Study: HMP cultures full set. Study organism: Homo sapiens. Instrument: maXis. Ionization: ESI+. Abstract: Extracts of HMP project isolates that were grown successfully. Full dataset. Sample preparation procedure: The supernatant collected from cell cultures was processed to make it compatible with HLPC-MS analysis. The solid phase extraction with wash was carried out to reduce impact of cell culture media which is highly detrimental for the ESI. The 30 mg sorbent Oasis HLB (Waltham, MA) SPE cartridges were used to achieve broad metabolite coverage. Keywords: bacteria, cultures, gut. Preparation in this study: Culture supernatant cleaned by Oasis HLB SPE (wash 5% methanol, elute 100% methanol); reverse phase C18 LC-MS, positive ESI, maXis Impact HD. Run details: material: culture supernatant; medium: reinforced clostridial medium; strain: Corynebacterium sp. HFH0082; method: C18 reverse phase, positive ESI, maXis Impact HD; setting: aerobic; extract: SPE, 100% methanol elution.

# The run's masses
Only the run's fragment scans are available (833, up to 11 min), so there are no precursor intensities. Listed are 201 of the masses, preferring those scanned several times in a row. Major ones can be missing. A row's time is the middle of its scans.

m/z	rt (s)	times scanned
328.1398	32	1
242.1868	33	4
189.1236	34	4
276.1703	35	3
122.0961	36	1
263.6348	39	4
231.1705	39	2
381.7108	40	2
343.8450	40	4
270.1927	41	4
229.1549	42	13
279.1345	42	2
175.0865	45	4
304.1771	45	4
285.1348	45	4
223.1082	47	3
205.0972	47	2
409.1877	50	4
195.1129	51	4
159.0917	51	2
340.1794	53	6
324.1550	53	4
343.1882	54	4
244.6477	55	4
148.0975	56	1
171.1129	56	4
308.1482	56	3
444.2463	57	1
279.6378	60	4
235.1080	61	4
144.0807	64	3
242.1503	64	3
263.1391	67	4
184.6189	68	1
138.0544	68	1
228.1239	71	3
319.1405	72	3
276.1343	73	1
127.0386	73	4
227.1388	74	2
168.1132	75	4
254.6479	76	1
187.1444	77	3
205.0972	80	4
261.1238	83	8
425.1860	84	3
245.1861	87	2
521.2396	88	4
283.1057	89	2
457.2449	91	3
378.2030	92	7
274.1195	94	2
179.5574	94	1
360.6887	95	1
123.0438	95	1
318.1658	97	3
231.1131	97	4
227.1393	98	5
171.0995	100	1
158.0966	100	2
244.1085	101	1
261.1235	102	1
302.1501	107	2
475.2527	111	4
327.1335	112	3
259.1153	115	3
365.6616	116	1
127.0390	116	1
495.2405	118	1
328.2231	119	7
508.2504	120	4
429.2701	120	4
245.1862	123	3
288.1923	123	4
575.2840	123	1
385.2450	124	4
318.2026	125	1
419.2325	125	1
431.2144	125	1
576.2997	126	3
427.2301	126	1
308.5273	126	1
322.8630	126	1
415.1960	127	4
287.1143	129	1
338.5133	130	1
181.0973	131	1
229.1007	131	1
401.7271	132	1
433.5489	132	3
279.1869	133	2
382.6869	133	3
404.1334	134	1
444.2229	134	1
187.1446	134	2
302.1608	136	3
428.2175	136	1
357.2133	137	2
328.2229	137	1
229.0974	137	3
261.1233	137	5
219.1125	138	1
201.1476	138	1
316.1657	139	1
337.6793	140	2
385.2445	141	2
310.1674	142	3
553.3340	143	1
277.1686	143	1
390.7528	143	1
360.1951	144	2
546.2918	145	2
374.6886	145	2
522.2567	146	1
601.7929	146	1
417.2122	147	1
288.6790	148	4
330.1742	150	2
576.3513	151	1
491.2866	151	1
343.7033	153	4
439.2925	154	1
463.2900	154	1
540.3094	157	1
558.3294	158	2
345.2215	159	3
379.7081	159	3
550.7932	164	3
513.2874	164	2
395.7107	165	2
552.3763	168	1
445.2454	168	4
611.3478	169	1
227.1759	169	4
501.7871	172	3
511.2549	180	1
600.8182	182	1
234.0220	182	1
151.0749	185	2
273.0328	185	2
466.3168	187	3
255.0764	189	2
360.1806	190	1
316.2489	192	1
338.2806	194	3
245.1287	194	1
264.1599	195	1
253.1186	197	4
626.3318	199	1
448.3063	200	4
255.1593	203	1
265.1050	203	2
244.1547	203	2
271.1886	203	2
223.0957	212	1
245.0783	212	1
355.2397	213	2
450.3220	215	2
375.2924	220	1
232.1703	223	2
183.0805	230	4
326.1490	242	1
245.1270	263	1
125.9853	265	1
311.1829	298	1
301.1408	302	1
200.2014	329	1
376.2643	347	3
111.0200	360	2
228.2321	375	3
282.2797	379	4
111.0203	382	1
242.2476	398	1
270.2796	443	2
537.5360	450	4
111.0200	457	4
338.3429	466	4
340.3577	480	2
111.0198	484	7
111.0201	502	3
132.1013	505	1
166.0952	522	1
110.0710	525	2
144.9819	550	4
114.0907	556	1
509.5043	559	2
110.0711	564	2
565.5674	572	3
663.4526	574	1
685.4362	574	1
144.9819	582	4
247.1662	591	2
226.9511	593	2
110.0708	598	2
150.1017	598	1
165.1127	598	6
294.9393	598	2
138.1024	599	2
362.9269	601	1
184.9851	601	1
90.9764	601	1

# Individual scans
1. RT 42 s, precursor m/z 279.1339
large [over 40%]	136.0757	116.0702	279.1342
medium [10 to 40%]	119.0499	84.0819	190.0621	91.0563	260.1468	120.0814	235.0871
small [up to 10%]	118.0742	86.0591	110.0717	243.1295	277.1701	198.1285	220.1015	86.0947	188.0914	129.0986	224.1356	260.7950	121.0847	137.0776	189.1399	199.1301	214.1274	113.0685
Tentatively tyrosyl-proline, NC(Cc1ccc(O)cc1)C(=O)N1CCCC1C(=O)O or a related isomer (C14H18N2O4, [M+H]+). Estimated probability 0.65. Class: Carboxylic acids and derivatives.
Fragment ions:
- 86.0591: C4H8NO+
- 116.0702: C5H10NO2+
- 119.0499: C8H7O+
- 120.0814: C8H10N+
- 121.0847: C5H13O3+
- 136.0757: C8H10NO+
- 188.0914: C8H14NO4+ loss of C6H5N
- 190.0621: C11H10O3+•
- 279.1342: C14H19N2O4+ (precursor)
Ranked candidates for C14H18N2O4 [M+H]+:
- 0.41 tyrosyl-proline, NC(Cc1ccc(O)cc1)C(=O)N1CCCC1C(=O)O
- 0.59 something else

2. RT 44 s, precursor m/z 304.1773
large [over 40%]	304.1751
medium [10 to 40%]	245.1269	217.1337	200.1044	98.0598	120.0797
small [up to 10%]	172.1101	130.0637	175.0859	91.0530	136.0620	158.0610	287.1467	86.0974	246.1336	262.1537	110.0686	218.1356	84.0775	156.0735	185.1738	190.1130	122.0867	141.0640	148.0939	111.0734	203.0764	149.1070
Likely N=C(N)NCCCC1NC(=O)C(Cc2ccccc2)NC1=O or a close isomer (C15H21N5O2, [M+H]+). Estimated probability 0.76. Class: Carboxylic acids and derivatives.
Fragment ions:
- 86.0974: C5H12N+
- 91.0530: C7H7+
- 98.0598: C5H8NO+
- 120.0797: C8H10N+
- 130.0637: C9H8N+
- 136.0620: C5H6N5+
- 149.1070: C9H13N2+
- 175.0859: C10H11N2O+
- 200.1044: C11H12N4+•
- 217.1337: C13H17N2O+ loss of C2H5N3O
- 245.1269: C14H17N2O2+ loss of CH5N3
- 246.1336: C12H16N5O+ loss of C3H6O
- 262.1537: C14H20N3O2+ loss of CH2N2
- 304.1751: C15H22N5O2+ (precursor)

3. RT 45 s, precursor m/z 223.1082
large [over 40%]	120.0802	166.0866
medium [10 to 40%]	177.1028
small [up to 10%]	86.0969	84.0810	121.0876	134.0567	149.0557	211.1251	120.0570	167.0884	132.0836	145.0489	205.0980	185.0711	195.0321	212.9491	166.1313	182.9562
Level 3: C11H14N2O3 | [M+H]+ | Glycyl-L-phenylalanine or isomer | O=C(CN)NC(Cc1ccccc1)C(=O)O.
Fragment ions:
- 120.0802: C8H10N+
- 166.0866: C9H12NO2+ loss of C2H3NO
- 177.1028: C10H13N2O+ loss of CH2O2
- 205.0980: C11H13N2O2+ loss of H2O

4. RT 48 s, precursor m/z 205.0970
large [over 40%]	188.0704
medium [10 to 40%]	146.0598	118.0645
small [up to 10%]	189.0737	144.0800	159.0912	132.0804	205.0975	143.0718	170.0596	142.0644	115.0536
Putatively Tryptophan (C11H12N2O2, [M+H]+): NC(Cc1c[nH]c2ccccc12)C(=O)O The isomer O=C(O)CNCc1c[nH]c2ccccc12 fits about as well.
Fragment ions:
- 115.0536: C9H7+ loss of C2H6N2O2
- 118.0645: C8H8N+ loss of C3H5NO2
- 132.0804: C9H10N+ loss of C2H3NO2
- 142.0644: C10H8N+ loss of CH5NO2
- 144.0800: C10H10N+ loss of CH3NO2
- 146.0598: C9H8NO+ loss of C2H5NO
- 159.0912: C10H11N2+ loss of CH2O2
- 170.0596: C11H8NO+ loss of H2O + NH3
- 188.0704: C11H10NO2+ loss of NH3
- 205.0975: C11H13N2O2+ (precursor)

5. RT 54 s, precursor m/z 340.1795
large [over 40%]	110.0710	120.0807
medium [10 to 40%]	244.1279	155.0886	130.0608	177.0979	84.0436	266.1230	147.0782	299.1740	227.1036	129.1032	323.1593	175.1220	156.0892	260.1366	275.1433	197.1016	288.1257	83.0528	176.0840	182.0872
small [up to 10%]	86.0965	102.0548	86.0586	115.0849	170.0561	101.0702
Tentatively Alogliptin, Cn1c(=O)cc(N2CCCC(N)C2)n(Cc2ccccc2C#N)c1=O or a related isomer (C18H21N5O2, [M+H]+). A better scan would help confirm this. Estimated probability 0.69.
Fragment ions:
- 84.0436: C4H6NO+
- 86.0965: C5H12N+
- 101.0702: C4H9N2O+
- 102.0548: C4H8NO2+
- 110.0710: C5H8N3+
- 120.0807: C8H10N+
- 129.1032: C6H13N2O+
- 130.0608: C4H8N3O2+
- 147.0782: C8H9N3+•
- 175.1220: C11H15N2+
- 176.0840: C11H12O2+•
- 197.1016: C8H13N4O2+
- 227.1036: C13H13N3O+•
- 288.1257: C17H14N5+
- 299.1740: C16H21N5O+•
Ranked candidates for C18H21N5O2 [M+H]+:
- 0.38 Alogliptin, Cn1c(=O)cc(N2CCCC(N)C2)n(Cc2ccccc2C#N)c1=O
- 0.62 something else

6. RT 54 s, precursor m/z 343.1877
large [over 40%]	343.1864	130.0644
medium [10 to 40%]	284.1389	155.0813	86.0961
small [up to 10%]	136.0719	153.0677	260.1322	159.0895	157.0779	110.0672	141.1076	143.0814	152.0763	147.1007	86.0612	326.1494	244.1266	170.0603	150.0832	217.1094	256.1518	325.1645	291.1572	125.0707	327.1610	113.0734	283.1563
Tentatively NC(N)=NCCCC1NC(=O)C(Cc2c[nH]c3ccccc23)NC1=O or a related isomer (C17H22N6O2, [M+H]+). A better scan would help confirm this. Estimated probability 0.57.
Fragment ions:
- 86.0961: C5H12N+
- 125.0707: C6H9N2O+
- 130.0644: C9H8N+
- 143.0814: C6H11N2O2+
- 155.0813: C7H11N2O2+
- 170.0603: C11H8NO+
- 283.1563: C16H19N4O+ loss of CH4N2O
- 284.1389: C16H18N3O2+ loss of CH5N3
- 291.1572: C13H19N6O2+ loss of C4H4
- 343.1864: C17H23N6O2+ (precursor)

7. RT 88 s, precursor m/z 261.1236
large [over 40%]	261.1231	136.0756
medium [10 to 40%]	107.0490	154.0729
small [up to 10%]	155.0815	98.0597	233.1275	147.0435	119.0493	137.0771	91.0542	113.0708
Putatively cyclo(tyrosyl-prolyl) (C14H16N2O3, [M+H]+): O=C1C(Cc2ccc(O)cc2)N=C(O)C2CCCN12.
Fragment ions:
- 91.0542: C7H7+ benzyl/tropylium
- 98.0597: C5H8NO+
- 107.0490: C7H7O+ hydroxybenzyl
- 113.0708: C5H9N2O+
- 119.0493: C8H7O+
- 136.0756: C8H10NO+ tyrosine immonium
- 147.0435: C9H7O2+
- 154.0729: C7H10N2O2+•
- 155.0815: C7H11N2O2+
- 233.1275: C13H17N2O2+ loss of CO
- 261.1231: C14H17N2O3+ (precursor)

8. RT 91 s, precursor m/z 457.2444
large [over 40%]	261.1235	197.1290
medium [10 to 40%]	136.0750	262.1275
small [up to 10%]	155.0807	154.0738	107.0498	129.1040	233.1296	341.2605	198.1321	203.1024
Tentatively Mabetailiamide, CC(C)C1NC(=O)C2CCCN2C(=O)C(Cc2ccc(O)cc2)NC(=O)C2CCCN2C1=O or a related isomer (C24H32N4O5, [M+H]+). Estimated probability 0.58.
Fragment ions:
- 107.0498: C7H7O+
- 136.0750: C8H10NO+
- 155.0807: C7H11N2O2+
- 197.1290: C10H17N2O2+
- 261.1235: C14H17N2O3+

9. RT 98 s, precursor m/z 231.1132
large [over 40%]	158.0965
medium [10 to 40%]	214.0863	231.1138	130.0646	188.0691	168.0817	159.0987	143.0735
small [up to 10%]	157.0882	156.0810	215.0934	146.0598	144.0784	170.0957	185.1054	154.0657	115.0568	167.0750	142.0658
Tetrahydroharman-3-carboxylic acid, C13H14N2O2, [M+H]+, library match (level 2). SMILES CC1NC(C(=O)O)Cc2c1[nH]c1ccccc21.
Fragment ions:
- 130.0646: C9H8N+ indolylmethyl (quinolinium)
- 142.0658: C10H8N+ loss of C3H7NO2
- 143.0735: C10H9N+•
- 146.0598: C9H8NO+ loss of C4H7NO
- 154.0657: C11H8N+ loss of C2H7NO2
- 156.0810: C11H10N+ loss of C2H5NO2
- 158.0965: C11H12N+ loss of C2H3NO2
- 170.0957: C12H12N+ loss of CH3NO2
- 188.0691: C11H10NO2+ loss of C2H5N
- 214.0863: C13H12NO2+ loss of NH3
- 231.1138: C13H15N2O2+ (precursor)

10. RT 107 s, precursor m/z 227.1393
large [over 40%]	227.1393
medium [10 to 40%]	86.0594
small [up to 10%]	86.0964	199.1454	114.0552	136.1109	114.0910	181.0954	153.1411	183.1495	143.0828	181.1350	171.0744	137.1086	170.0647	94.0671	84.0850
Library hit: cyclo(L-Leu-L-4-Hyp); C11H18N2O3; [M+H]+; CC(C)CC1NC(=O)C2CC(O)CN2C1=O. Isomers are not excluded.
Fragment ions:
- 86.0594: C4H8NO+
- 86.0964: C5H12N+
- 114.0552: C5H8NO2+
- 114.0910: C6H12NO+
- 136.1109: C9H14N+ loss of C2H5NO3
- 227.1393: C11H19N2O3+ (precursor)

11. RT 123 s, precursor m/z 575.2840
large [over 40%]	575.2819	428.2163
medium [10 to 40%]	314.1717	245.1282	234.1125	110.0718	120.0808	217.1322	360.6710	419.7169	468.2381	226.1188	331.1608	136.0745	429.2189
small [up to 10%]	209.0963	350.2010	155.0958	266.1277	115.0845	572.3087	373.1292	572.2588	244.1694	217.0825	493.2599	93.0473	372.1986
Tentatively NC(=O)CCC(NC(=O)C1CCCN1C(=O)C1CCCN1C(=O)C(N)Cc1ccccc1)C(=O)NC(CO)C(=O)O or a related isomer (C27H38N6O8, [M+H]+). Estimated probability 0.67. Class: Polypeptides. A better scan would help confirm this.
Fragment ions:
- 110.0718: C5H8N3+
- 120.0808: C8H10N+
- 136.0745: C8H10NO+
- 209.0963: C15H13O+
- 217.1322: C13H17N2O+
- 226.1188: C10H16N3O3+
- 234.1125: C13H16NO3+
- 244.1694: C16H22NO+
- 245.1282: C14H17N2O2+
- 266.1277: C16H16N3O+
- 331.1608: C13H23N4O6+
- 350.2010: C13H28N5O6+
- 372.1986: C18H30NO7+
- 373.1292: C20H21O7+
- 428.2163: C23H30N3O5+
- 468.2381: C25H32N4O5+•
- 575.2819: C27H39N6O8+ (precursor)

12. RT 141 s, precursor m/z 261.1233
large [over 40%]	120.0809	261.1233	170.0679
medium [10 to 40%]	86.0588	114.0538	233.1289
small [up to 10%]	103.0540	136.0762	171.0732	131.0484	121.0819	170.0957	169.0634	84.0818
Formula C14H16N2O3, ion [M+H]+. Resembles cyclo(Phe-4-Hyp) (O=C1NC(Cc2ccccc2)C(=O)N2CC(O)CC12) but not peak for peak; possibly an isomer.
Fragment ions:
- 103.0540: C8H7+
- 114.0538: C5H8NO2+
- 120.0809: C8H10N+
- 131.0484: C9H7O+
- 170.0679: C7H10N2O3+•
- 233.1289: C13H17N2O2+ loss of CO
- 261.1233: C14H17N2O3+ (precursor)

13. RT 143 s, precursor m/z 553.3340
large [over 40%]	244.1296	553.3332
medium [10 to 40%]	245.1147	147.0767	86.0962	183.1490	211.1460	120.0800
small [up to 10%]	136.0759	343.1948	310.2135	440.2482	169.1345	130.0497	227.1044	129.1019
Tentatively CC(C)CC(N)C(=O)N1CCCC1C(=O)NC(C(=O)N1CCCC1C(=O)NC(CCC(N)=O)C(=O)O)C(C)C or a related isomer (C26H44N6O7, [M+H]+). Estimated probability 0.57.
Fragment ions:
- 86.0962: C5H12N+
- 120.0800: C8H10N+
- 130.0497: C5H8NO3+
- 136.0759: C8H10NO+
- 147.0767: C5H11N2O3+
- 183.1490: C10H19N2O+
- 211.1460: C16H19+
- 244.1296: C10H18N3O4+
- 440.2482: C20H34N5O6+
- 553.3332: C26H45N6O7+ (precursor)

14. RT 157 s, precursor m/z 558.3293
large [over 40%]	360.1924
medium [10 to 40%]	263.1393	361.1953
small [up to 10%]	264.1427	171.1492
Likely CC(C)C(N)C(=O)NC(C(=O)N1CCCC1C(=O)N1CCCC1C(=O)NC(Cc1ccccc1)C(=O)O)C(C)C or a close isomer (C29H43N5O6, [M+H]+). Estimated probability 0.78. Class: Polypeptides.
Fragment ions:
- 263.1393: C14H19N2O3+
- 360.1924: C19H26N3O4+

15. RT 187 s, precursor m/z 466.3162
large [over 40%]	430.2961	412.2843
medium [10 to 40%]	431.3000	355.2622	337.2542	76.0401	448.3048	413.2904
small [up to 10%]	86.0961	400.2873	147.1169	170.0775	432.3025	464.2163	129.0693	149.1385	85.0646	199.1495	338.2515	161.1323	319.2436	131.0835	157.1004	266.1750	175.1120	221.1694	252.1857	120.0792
[M+H]+ of C26H43NO6. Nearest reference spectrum glycohyocholic acid, CC(CCC(=O)NCC(=O)O)C1CCC2C3C(O)C(O)C4CC(O)CCC4(C)C3CCC12C; the fit is partial, so an isomer is as likely.
Fragment ions:
- 76.0401: C2H6NO2+
- 319.2436: C24H31+
- 337.2542: C24H33O+
- 338.2515: C16H36NO6+
- 355.2622: C24H35O2+
- 412.2843: C26H38NO3+ loss of 3 H2O
- 430.2961: C26H40NO4+ loss of 2 H2O
- 448.3048: C26H42NO5+ loss of H2O

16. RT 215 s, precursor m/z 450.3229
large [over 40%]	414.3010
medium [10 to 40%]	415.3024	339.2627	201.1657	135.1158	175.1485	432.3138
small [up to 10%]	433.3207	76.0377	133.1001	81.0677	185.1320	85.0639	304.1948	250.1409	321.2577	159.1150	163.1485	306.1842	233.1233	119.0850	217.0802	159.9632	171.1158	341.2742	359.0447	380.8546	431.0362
Glycoursodeoxycholic acid, CC(CCC(=O)NCC(=O)O)C1CCC2C3C(O)CC4CC(O)CCC4(C)C3CCC12C or a close isomer (C26H43NO5, [M+H]+). Estimated probability 0.96.
Fragment ions:
- 85.0639: C5H9O+
- 119.0850: C9H11+
- 133.1001: C10H13+
- 135.1158: C10H15+
- 163.1485: C12H19+
- 171.1158: C13H15+
- 175.1485: C13H19+
- 185.1320: C14H17+
- 321.2577: C24H33+
- 414.3010: C26H40NO3+ loss of 2 H2O
- 433.3207: C26H43NO4+•
Ranked candidates for C26H43NO5 [M+H]+:
- 0.44 Glycoursodeoxycholic acid, CC(CCC(=O)NCC(=O)O)C1CCC2C3C(O)CC4CC(O)CCC4(C)C3CCC12C
- 0.12 Glycohyodeoxycholic acid, CC(CCC(=O)NCC(=O)O)C1CCC2C3CC(O)C4CC(O)CCC4(C)C3CCC12C
- 0.04 glycodeoxycholic acid, CC(CCC(=O)NCC(=O)O)C1CCC2C3CCC4CC(O)CCC4(C)C3CC(O)C12C
- 0.40 something else

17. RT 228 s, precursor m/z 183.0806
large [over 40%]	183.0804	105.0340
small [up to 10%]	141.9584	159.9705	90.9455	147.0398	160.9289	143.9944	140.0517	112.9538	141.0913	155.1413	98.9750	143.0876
[M+H]+ of C13H10O, probably Benzophenone, O=C(c1ccccc1)c1ccccc1. Estimated probability 0.87. Class: Benzene and substituted derivatives. A better scan would help confirm this.
Fragment ions:
- 105.0340: C7H5O+ benzoyl
- 183.0804: C13H11O+ (precursor)
Ranked candidates for C13H10O [M+H]+:
- 0.87 Benzophenone, O=C(c1ccccc1)c1ccccc1
- 0.13 something else

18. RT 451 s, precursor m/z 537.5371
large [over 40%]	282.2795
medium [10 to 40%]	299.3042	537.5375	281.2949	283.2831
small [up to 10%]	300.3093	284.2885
Tentatively N-[2-(hexadecanoylamino)ethyl]hexadecanamide, CCCCCCCCCCCCCCCC(=O)NCCNC(=O)CCCCCCCCCCCCCCC or a related isomer (C34H68N2O2, [M+H]+). Estimated probability 0.68. Class: Fatty Acyls.
Fragment ions:
- 281.2949: C18H37N2+
- 282.2795: C18H36NO+
- 299.3042: C18H39N2O+
- 537.5375: C34H69N2O2+ (precursor)

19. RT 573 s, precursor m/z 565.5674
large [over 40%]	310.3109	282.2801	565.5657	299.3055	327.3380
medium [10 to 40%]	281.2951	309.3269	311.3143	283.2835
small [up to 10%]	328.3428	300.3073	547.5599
Likely N-[2-(hexadecanoylamino)ethyl]octadecanamide, CCCCCCCCCCCCCCCCCC(=O)NCCNC(=O)CCCCCCCCCCCCCCC or a close isomer (C36H72N2O2, [M+H]+). Estimated probability 0.73.
Fragment ions:
- 281.2951: C18H37N2+
- 282.2801: C18H36NO+
- 299.3055: C18H39N2O+
- 309.3269: C20H41N2+
- 310.3109: C20H40NO+
- 327.3380: C20H43N2O+
- 565.5657: C36H73N2O2+ (precursor)

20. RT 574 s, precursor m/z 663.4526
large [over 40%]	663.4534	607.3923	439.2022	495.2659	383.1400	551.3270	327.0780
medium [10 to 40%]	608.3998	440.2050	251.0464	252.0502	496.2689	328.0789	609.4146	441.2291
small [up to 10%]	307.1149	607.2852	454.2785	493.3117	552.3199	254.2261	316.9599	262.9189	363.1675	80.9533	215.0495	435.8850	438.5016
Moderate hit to Tris(2,4-di-tert-butylphenyl)phosphate, CC(C)(C)c1ccc(OP(=O)(Oc2ccc(C(C)(C)C)cc2C(C)(C)C)Oc2ccc(C(C)(C)C)cc2C(C)(C)C)c(C(C)(C)C)c1; C42H63O4P as [M+H]+. The formula is firmer than the structure.
Fragment ions:
- 383.1400: C22H24O4P+
- 439.2022: C26H32O4P+
- 495.2659: C30H40O4P+
- 551.3270: C34H48O4P+
- 607.3923: C38H56O4P+ loss of C4H8
- 608.3998: C38H57O4P+•
- 663.4534: C42H64O4P+ (precursor)

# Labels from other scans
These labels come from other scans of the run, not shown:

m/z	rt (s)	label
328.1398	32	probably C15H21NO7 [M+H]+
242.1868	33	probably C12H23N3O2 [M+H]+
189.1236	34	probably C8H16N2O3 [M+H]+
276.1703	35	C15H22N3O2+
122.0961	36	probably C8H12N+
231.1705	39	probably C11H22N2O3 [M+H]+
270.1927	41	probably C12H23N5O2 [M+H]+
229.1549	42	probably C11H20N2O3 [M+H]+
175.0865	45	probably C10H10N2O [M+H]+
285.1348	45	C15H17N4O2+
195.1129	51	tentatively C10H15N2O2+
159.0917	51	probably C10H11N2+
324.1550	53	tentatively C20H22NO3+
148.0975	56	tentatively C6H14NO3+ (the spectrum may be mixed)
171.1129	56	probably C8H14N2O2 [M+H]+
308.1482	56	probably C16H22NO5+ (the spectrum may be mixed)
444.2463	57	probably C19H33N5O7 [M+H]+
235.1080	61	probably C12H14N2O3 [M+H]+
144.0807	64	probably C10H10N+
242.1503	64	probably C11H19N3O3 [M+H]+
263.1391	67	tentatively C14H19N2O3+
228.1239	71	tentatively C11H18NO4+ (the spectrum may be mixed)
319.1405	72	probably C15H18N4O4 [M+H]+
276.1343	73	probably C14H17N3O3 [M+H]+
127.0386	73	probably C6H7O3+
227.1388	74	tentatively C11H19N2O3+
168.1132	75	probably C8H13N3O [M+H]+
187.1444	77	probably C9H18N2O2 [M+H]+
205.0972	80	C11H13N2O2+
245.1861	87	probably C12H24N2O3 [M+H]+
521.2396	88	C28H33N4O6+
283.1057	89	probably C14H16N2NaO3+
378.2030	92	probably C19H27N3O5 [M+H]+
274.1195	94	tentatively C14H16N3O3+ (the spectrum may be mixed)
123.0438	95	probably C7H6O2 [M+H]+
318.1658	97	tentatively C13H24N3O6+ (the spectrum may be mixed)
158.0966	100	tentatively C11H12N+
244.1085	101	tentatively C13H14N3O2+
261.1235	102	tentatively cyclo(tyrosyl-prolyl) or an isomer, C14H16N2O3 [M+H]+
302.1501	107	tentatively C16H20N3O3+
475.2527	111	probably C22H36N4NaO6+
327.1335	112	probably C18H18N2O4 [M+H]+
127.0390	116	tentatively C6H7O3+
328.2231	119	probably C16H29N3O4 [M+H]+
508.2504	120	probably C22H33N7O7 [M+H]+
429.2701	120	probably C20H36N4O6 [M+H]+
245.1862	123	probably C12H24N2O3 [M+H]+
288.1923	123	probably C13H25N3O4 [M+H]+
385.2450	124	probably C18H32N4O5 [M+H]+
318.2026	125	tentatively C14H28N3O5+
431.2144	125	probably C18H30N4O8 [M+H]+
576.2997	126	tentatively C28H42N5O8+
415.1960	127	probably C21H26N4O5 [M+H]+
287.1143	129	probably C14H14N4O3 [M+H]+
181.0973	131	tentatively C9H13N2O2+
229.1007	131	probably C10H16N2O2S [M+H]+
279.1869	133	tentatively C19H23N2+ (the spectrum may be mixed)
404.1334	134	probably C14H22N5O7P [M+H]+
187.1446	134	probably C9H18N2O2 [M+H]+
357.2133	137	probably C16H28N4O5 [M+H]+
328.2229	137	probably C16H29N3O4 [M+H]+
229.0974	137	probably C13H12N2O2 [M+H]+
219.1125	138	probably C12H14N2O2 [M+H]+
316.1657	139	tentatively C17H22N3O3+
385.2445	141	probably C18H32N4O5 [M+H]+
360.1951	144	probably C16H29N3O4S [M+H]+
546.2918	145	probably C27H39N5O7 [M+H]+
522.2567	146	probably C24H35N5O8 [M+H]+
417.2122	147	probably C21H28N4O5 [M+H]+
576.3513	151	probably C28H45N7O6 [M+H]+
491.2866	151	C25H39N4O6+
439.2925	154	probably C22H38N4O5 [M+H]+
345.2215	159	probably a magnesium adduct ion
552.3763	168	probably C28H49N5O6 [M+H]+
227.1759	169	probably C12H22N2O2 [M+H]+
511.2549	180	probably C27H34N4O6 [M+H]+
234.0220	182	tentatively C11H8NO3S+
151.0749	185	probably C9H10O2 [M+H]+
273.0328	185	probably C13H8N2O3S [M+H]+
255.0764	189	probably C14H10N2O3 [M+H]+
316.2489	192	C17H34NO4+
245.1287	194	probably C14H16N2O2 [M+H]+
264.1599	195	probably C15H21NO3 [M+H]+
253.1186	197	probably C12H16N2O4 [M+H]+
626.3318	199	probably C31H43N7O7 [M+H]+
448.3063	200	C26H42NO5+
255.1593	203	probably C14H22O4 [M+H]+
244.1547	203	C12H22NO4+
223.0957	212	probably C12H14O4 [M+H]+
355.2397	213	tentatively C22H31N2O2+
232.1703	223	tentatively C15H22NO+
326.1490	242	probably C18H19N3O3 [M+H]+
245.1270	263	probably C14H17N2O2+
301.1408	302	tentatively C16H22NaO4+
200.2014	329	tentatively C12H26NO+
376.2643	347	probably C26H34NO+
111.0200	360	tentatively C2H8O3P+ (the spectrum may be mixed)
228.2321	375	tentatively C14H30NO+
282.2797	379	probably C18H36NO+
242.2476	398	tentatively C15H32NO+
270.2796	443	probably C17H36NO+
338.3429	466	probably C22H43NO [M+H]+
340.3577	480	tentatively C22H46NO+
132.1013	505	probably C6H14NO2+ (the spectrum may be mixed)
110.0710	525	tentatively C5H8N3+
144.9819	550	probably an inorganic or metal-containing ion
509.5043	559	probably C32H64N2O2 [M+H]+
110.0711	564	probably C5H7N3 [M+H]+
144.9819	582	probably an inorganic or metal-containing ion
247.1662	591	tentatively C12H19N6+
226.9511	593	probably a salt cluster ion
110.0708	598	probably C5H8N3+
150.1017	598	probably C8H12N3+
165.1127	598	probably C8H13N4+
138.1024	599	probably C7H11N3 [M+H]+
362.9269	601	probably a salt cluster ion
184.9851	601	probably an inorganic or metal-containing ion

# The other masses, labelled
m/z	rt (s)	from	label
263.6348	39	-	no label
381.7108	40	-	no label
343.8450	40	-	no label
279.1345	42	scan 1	tentatively tyrosyl-proline or an isomer, C14H18N2O4 [M+H]+
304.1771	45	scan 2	likely N=C(N)NCCCC1NC(=O)C(Cc2ccccc2)NC1=O or an isomer, C15H21N5O2 [M+H]+
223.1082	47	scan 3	tentatively Glycyl-L-phenylalanine or an isomer, C11H14N2O3 [M+H]+
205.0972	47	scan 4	putatively Tryptophan or an isomer, C11H12N2O2 [M+H]+
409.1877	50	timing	probably [2M+H]+ of the molecule that gives 205.0972 (putatively Tryptophan or an isomer)
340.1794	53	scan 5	tentatively Alogliptin or an isomer, C18H21N5O2 [M+H]+
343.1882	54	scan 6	tentatively NC(N)=NCCCC1NC(=O)C(Cc2c[nH]c3ccccc23)NC1=O or an isomer, C17H22N6O2 [M+H]+
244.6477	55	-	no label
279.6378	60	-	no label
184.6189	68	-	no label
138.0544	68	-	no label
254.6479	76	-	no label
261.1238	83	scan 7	putatively cyclo(tyrosyl-prolyl), C14H16N2O3 [M+H]+
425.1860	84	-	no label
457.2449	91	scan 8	tentatively Mabetailiamide or an isomer, C24H32N4O5 [M+H]+
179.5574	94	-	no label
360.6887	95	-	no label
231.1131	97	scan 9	putatively Tetrahydroharman-3-carboxylic acid, C13H14N2O2 [M+H]+
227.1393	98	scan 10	putatively cyclo(L-Leu-L-4-Hyp) or an isomer, C11H18N2O3 [M+H]+
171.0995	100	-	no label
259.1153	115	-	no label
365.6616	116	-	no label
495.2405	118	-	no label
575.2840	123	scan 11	tentatively NC(=O)CCC(NC(=O)C1CCCN1C(=O)C1CCCN1C(=O)C(N)Cc1ccccc1)C(=O)NC(CO)C(=O)O or an isomer, C27H38N6O8 [M+H]+
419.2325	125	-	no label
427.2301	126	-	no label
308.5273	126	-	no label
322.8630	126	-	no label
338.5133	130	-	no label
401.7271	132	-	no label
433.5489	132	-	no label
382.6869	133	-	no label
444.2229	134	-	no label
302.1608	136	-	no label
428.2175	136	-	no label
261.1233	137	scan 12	tentatively cyclo(Phe-4-Hyp) or an isomer, C14H16N2O3 [M+H]+
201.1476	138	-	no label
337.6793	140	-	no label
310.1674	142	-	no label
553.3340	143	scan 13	tentatively CC(C)CC(N)C(=O)N1CCCC1C(=O)NC(C(=O)N1CCCC1C(=O)NC(CCC(N)=O)C(=O)O)C(C)C or an isomer, C26H44N6O7 [M+H]+
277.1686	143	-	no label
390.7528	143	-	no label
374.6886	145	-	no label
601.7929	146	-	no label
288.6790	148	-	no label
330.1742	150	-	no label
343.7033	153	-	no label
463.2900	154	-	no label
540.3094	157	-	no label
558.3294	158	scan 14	likely CC(C)C(N)C(=O)NC(C(=O)N1CCCC1C(=O)N1CCCC1C(=O)NC(Cc1ccccc1)C(=O)O)C(C)C or an isomer, C29H43N5O6 [M+H]+
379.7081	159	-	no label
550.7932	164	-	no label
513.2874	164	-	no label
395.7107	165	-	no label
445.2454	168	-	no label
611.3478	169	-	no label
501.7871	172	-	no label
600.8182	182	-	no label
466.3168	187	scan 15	tentatively glycohyocholic acid or an isomer, C26H43NO6 [M+H]+
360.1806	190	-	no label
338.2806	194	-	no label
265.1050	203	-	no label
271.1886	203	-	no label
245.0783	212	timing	probably [M+Na]+ of the molecule that gives 223.0957 (C12H14O4)
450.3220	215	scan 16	Glycoursodeoxycholic acid or an isomer, C26H43NO5 [M+H]+
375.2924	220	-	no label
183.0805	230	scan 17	likely Benzophenone, C13H10O [M+H]+, usually a lab contaminant
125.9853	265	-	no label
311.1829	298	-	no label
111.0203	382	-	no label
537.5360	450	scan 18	tentatively N-[2-(hexadecanoylamino)ethyl]hexadecanamide or an isomer, C34H68N2O2 [M+H]+, usually a lab contaminant
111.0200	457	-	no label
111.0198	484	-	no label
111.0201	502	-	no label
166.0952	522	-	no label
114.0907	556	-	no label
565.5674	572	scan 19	likely N-[2-(hexadecanoylamino)ethyl]octadecanamide or an isomer, C36H72N2O2 [M+H]+, usually a lab contaminant
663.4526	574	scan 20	tentatively Tris(2,4-di-tert-butylphenyl)phosphate or an isomer, C42H63O4P [M+H]+, usually a lab contaminant
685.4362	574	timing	probably [M+Na]+ of the molecule that gives 663.4526 (tentatively Tris(2,4-di-tert-butylphenyl)phosphate or an isomer), usually a lab contaminant
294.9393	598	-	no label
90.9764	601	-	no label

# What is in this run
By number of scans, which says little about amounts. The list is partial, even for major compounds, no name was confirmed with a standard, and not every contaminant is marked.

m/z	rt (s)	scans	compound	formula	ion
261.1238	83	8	putatively cyclo(tyrosyl-prolyl)	C14H16N2O3	[M+H]+
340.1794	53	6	tentatively Alogliptin or an isomer	C18H21N5O2	[M+H]+
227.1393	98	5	putatively cyclo(L-Leu-L-4-Hyp) or an isomer	C11H18N2O3	[M+H]+
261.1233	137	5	tentatively cyclo(Phe-4-Hyp) or an isomer	C14H16N2O3	[M+H]+
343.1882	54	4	tentatively NC(N)=NCCCC1NC(=O)C(Cc2c[nH]c3ccccc23)NC1=O or an isomer	C17H22N6O2	[M+H]+
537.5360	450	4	tentatively N-[2-(hexadecanoylamino)ethyl]hexadecanamide or an isomer, usually a lab contaminant	C34H68N2O2	[M+H]+
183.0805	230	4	likely Benzophenone, usually a lab contaminant	C13H10O	[M+H]+
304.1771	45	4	likely N=C(N)NCCCC1NC(=O)C(Cc2ccccc2)NC1=O or an isomer	C15H21N5O2	[M+H]+
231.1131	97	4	putatively Tetrahydroharman-3-carboxylic acid	C13H14N2O2	[M+H]+
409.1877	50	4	putatively Tryptophan or an isomer	C11H12N2O2	probably [2M+H]+
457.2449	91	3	tentatively Mabetailiamide or an isomer	C24H32N4O5	[M+H]+
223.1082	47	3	tentatively Glycyl-L-phenylalanine or an isomer	C11H14N2O3	[M+H]+
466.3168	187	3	tentatively glycohyocholic acid or an isomer	C26H43NO6	[M+H]+
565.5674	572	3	likely N-[2-(hexadecanoylamino)ethyl]octadecanamide or an isomer, usually a lab contaminant	C36H72N2O2	[M+H]+
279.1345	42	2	tentatively tyrosyl-proline or an isomer	C14H18N2O4	[M+H]+
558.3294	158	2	likely CC(C)C(N)C(=O)NC(C(=O)N1CCCC1C(=O)N1CCCC1C(=O)NC(Cc1ccccc1)C(=O)O)C(C)C or an isomer	C29H43N5O6	[M+H]+
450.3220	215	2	Glycoursodeoxycholic acid or an isomer	C26H43NO5	[M+H]+
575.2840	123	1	tentatively NC(=O)CCC(NC(=O)C1CCCN1C(=O)C1CCCN1C(=O)C(N)Cc1ccccc1)C(=O)NC(CO)C(=O)O or an isomer	C27H38N6O8	[M+H]+
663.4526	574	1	tentatively Tris(2,4-di-tert-butylphenyl)phosphate or an isomer, usually a lab contaminant	C42H63O4P	[M+H]+
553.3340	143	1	tentatively CC(C)CC(N)C(=O)N1CCCC1C(=O)NC(C(=O)N1CCCC1C(=O)NC(CCC(N)=O)C(=O)O)C(C)C or an isomer	C26H44N6O7	[M+H]+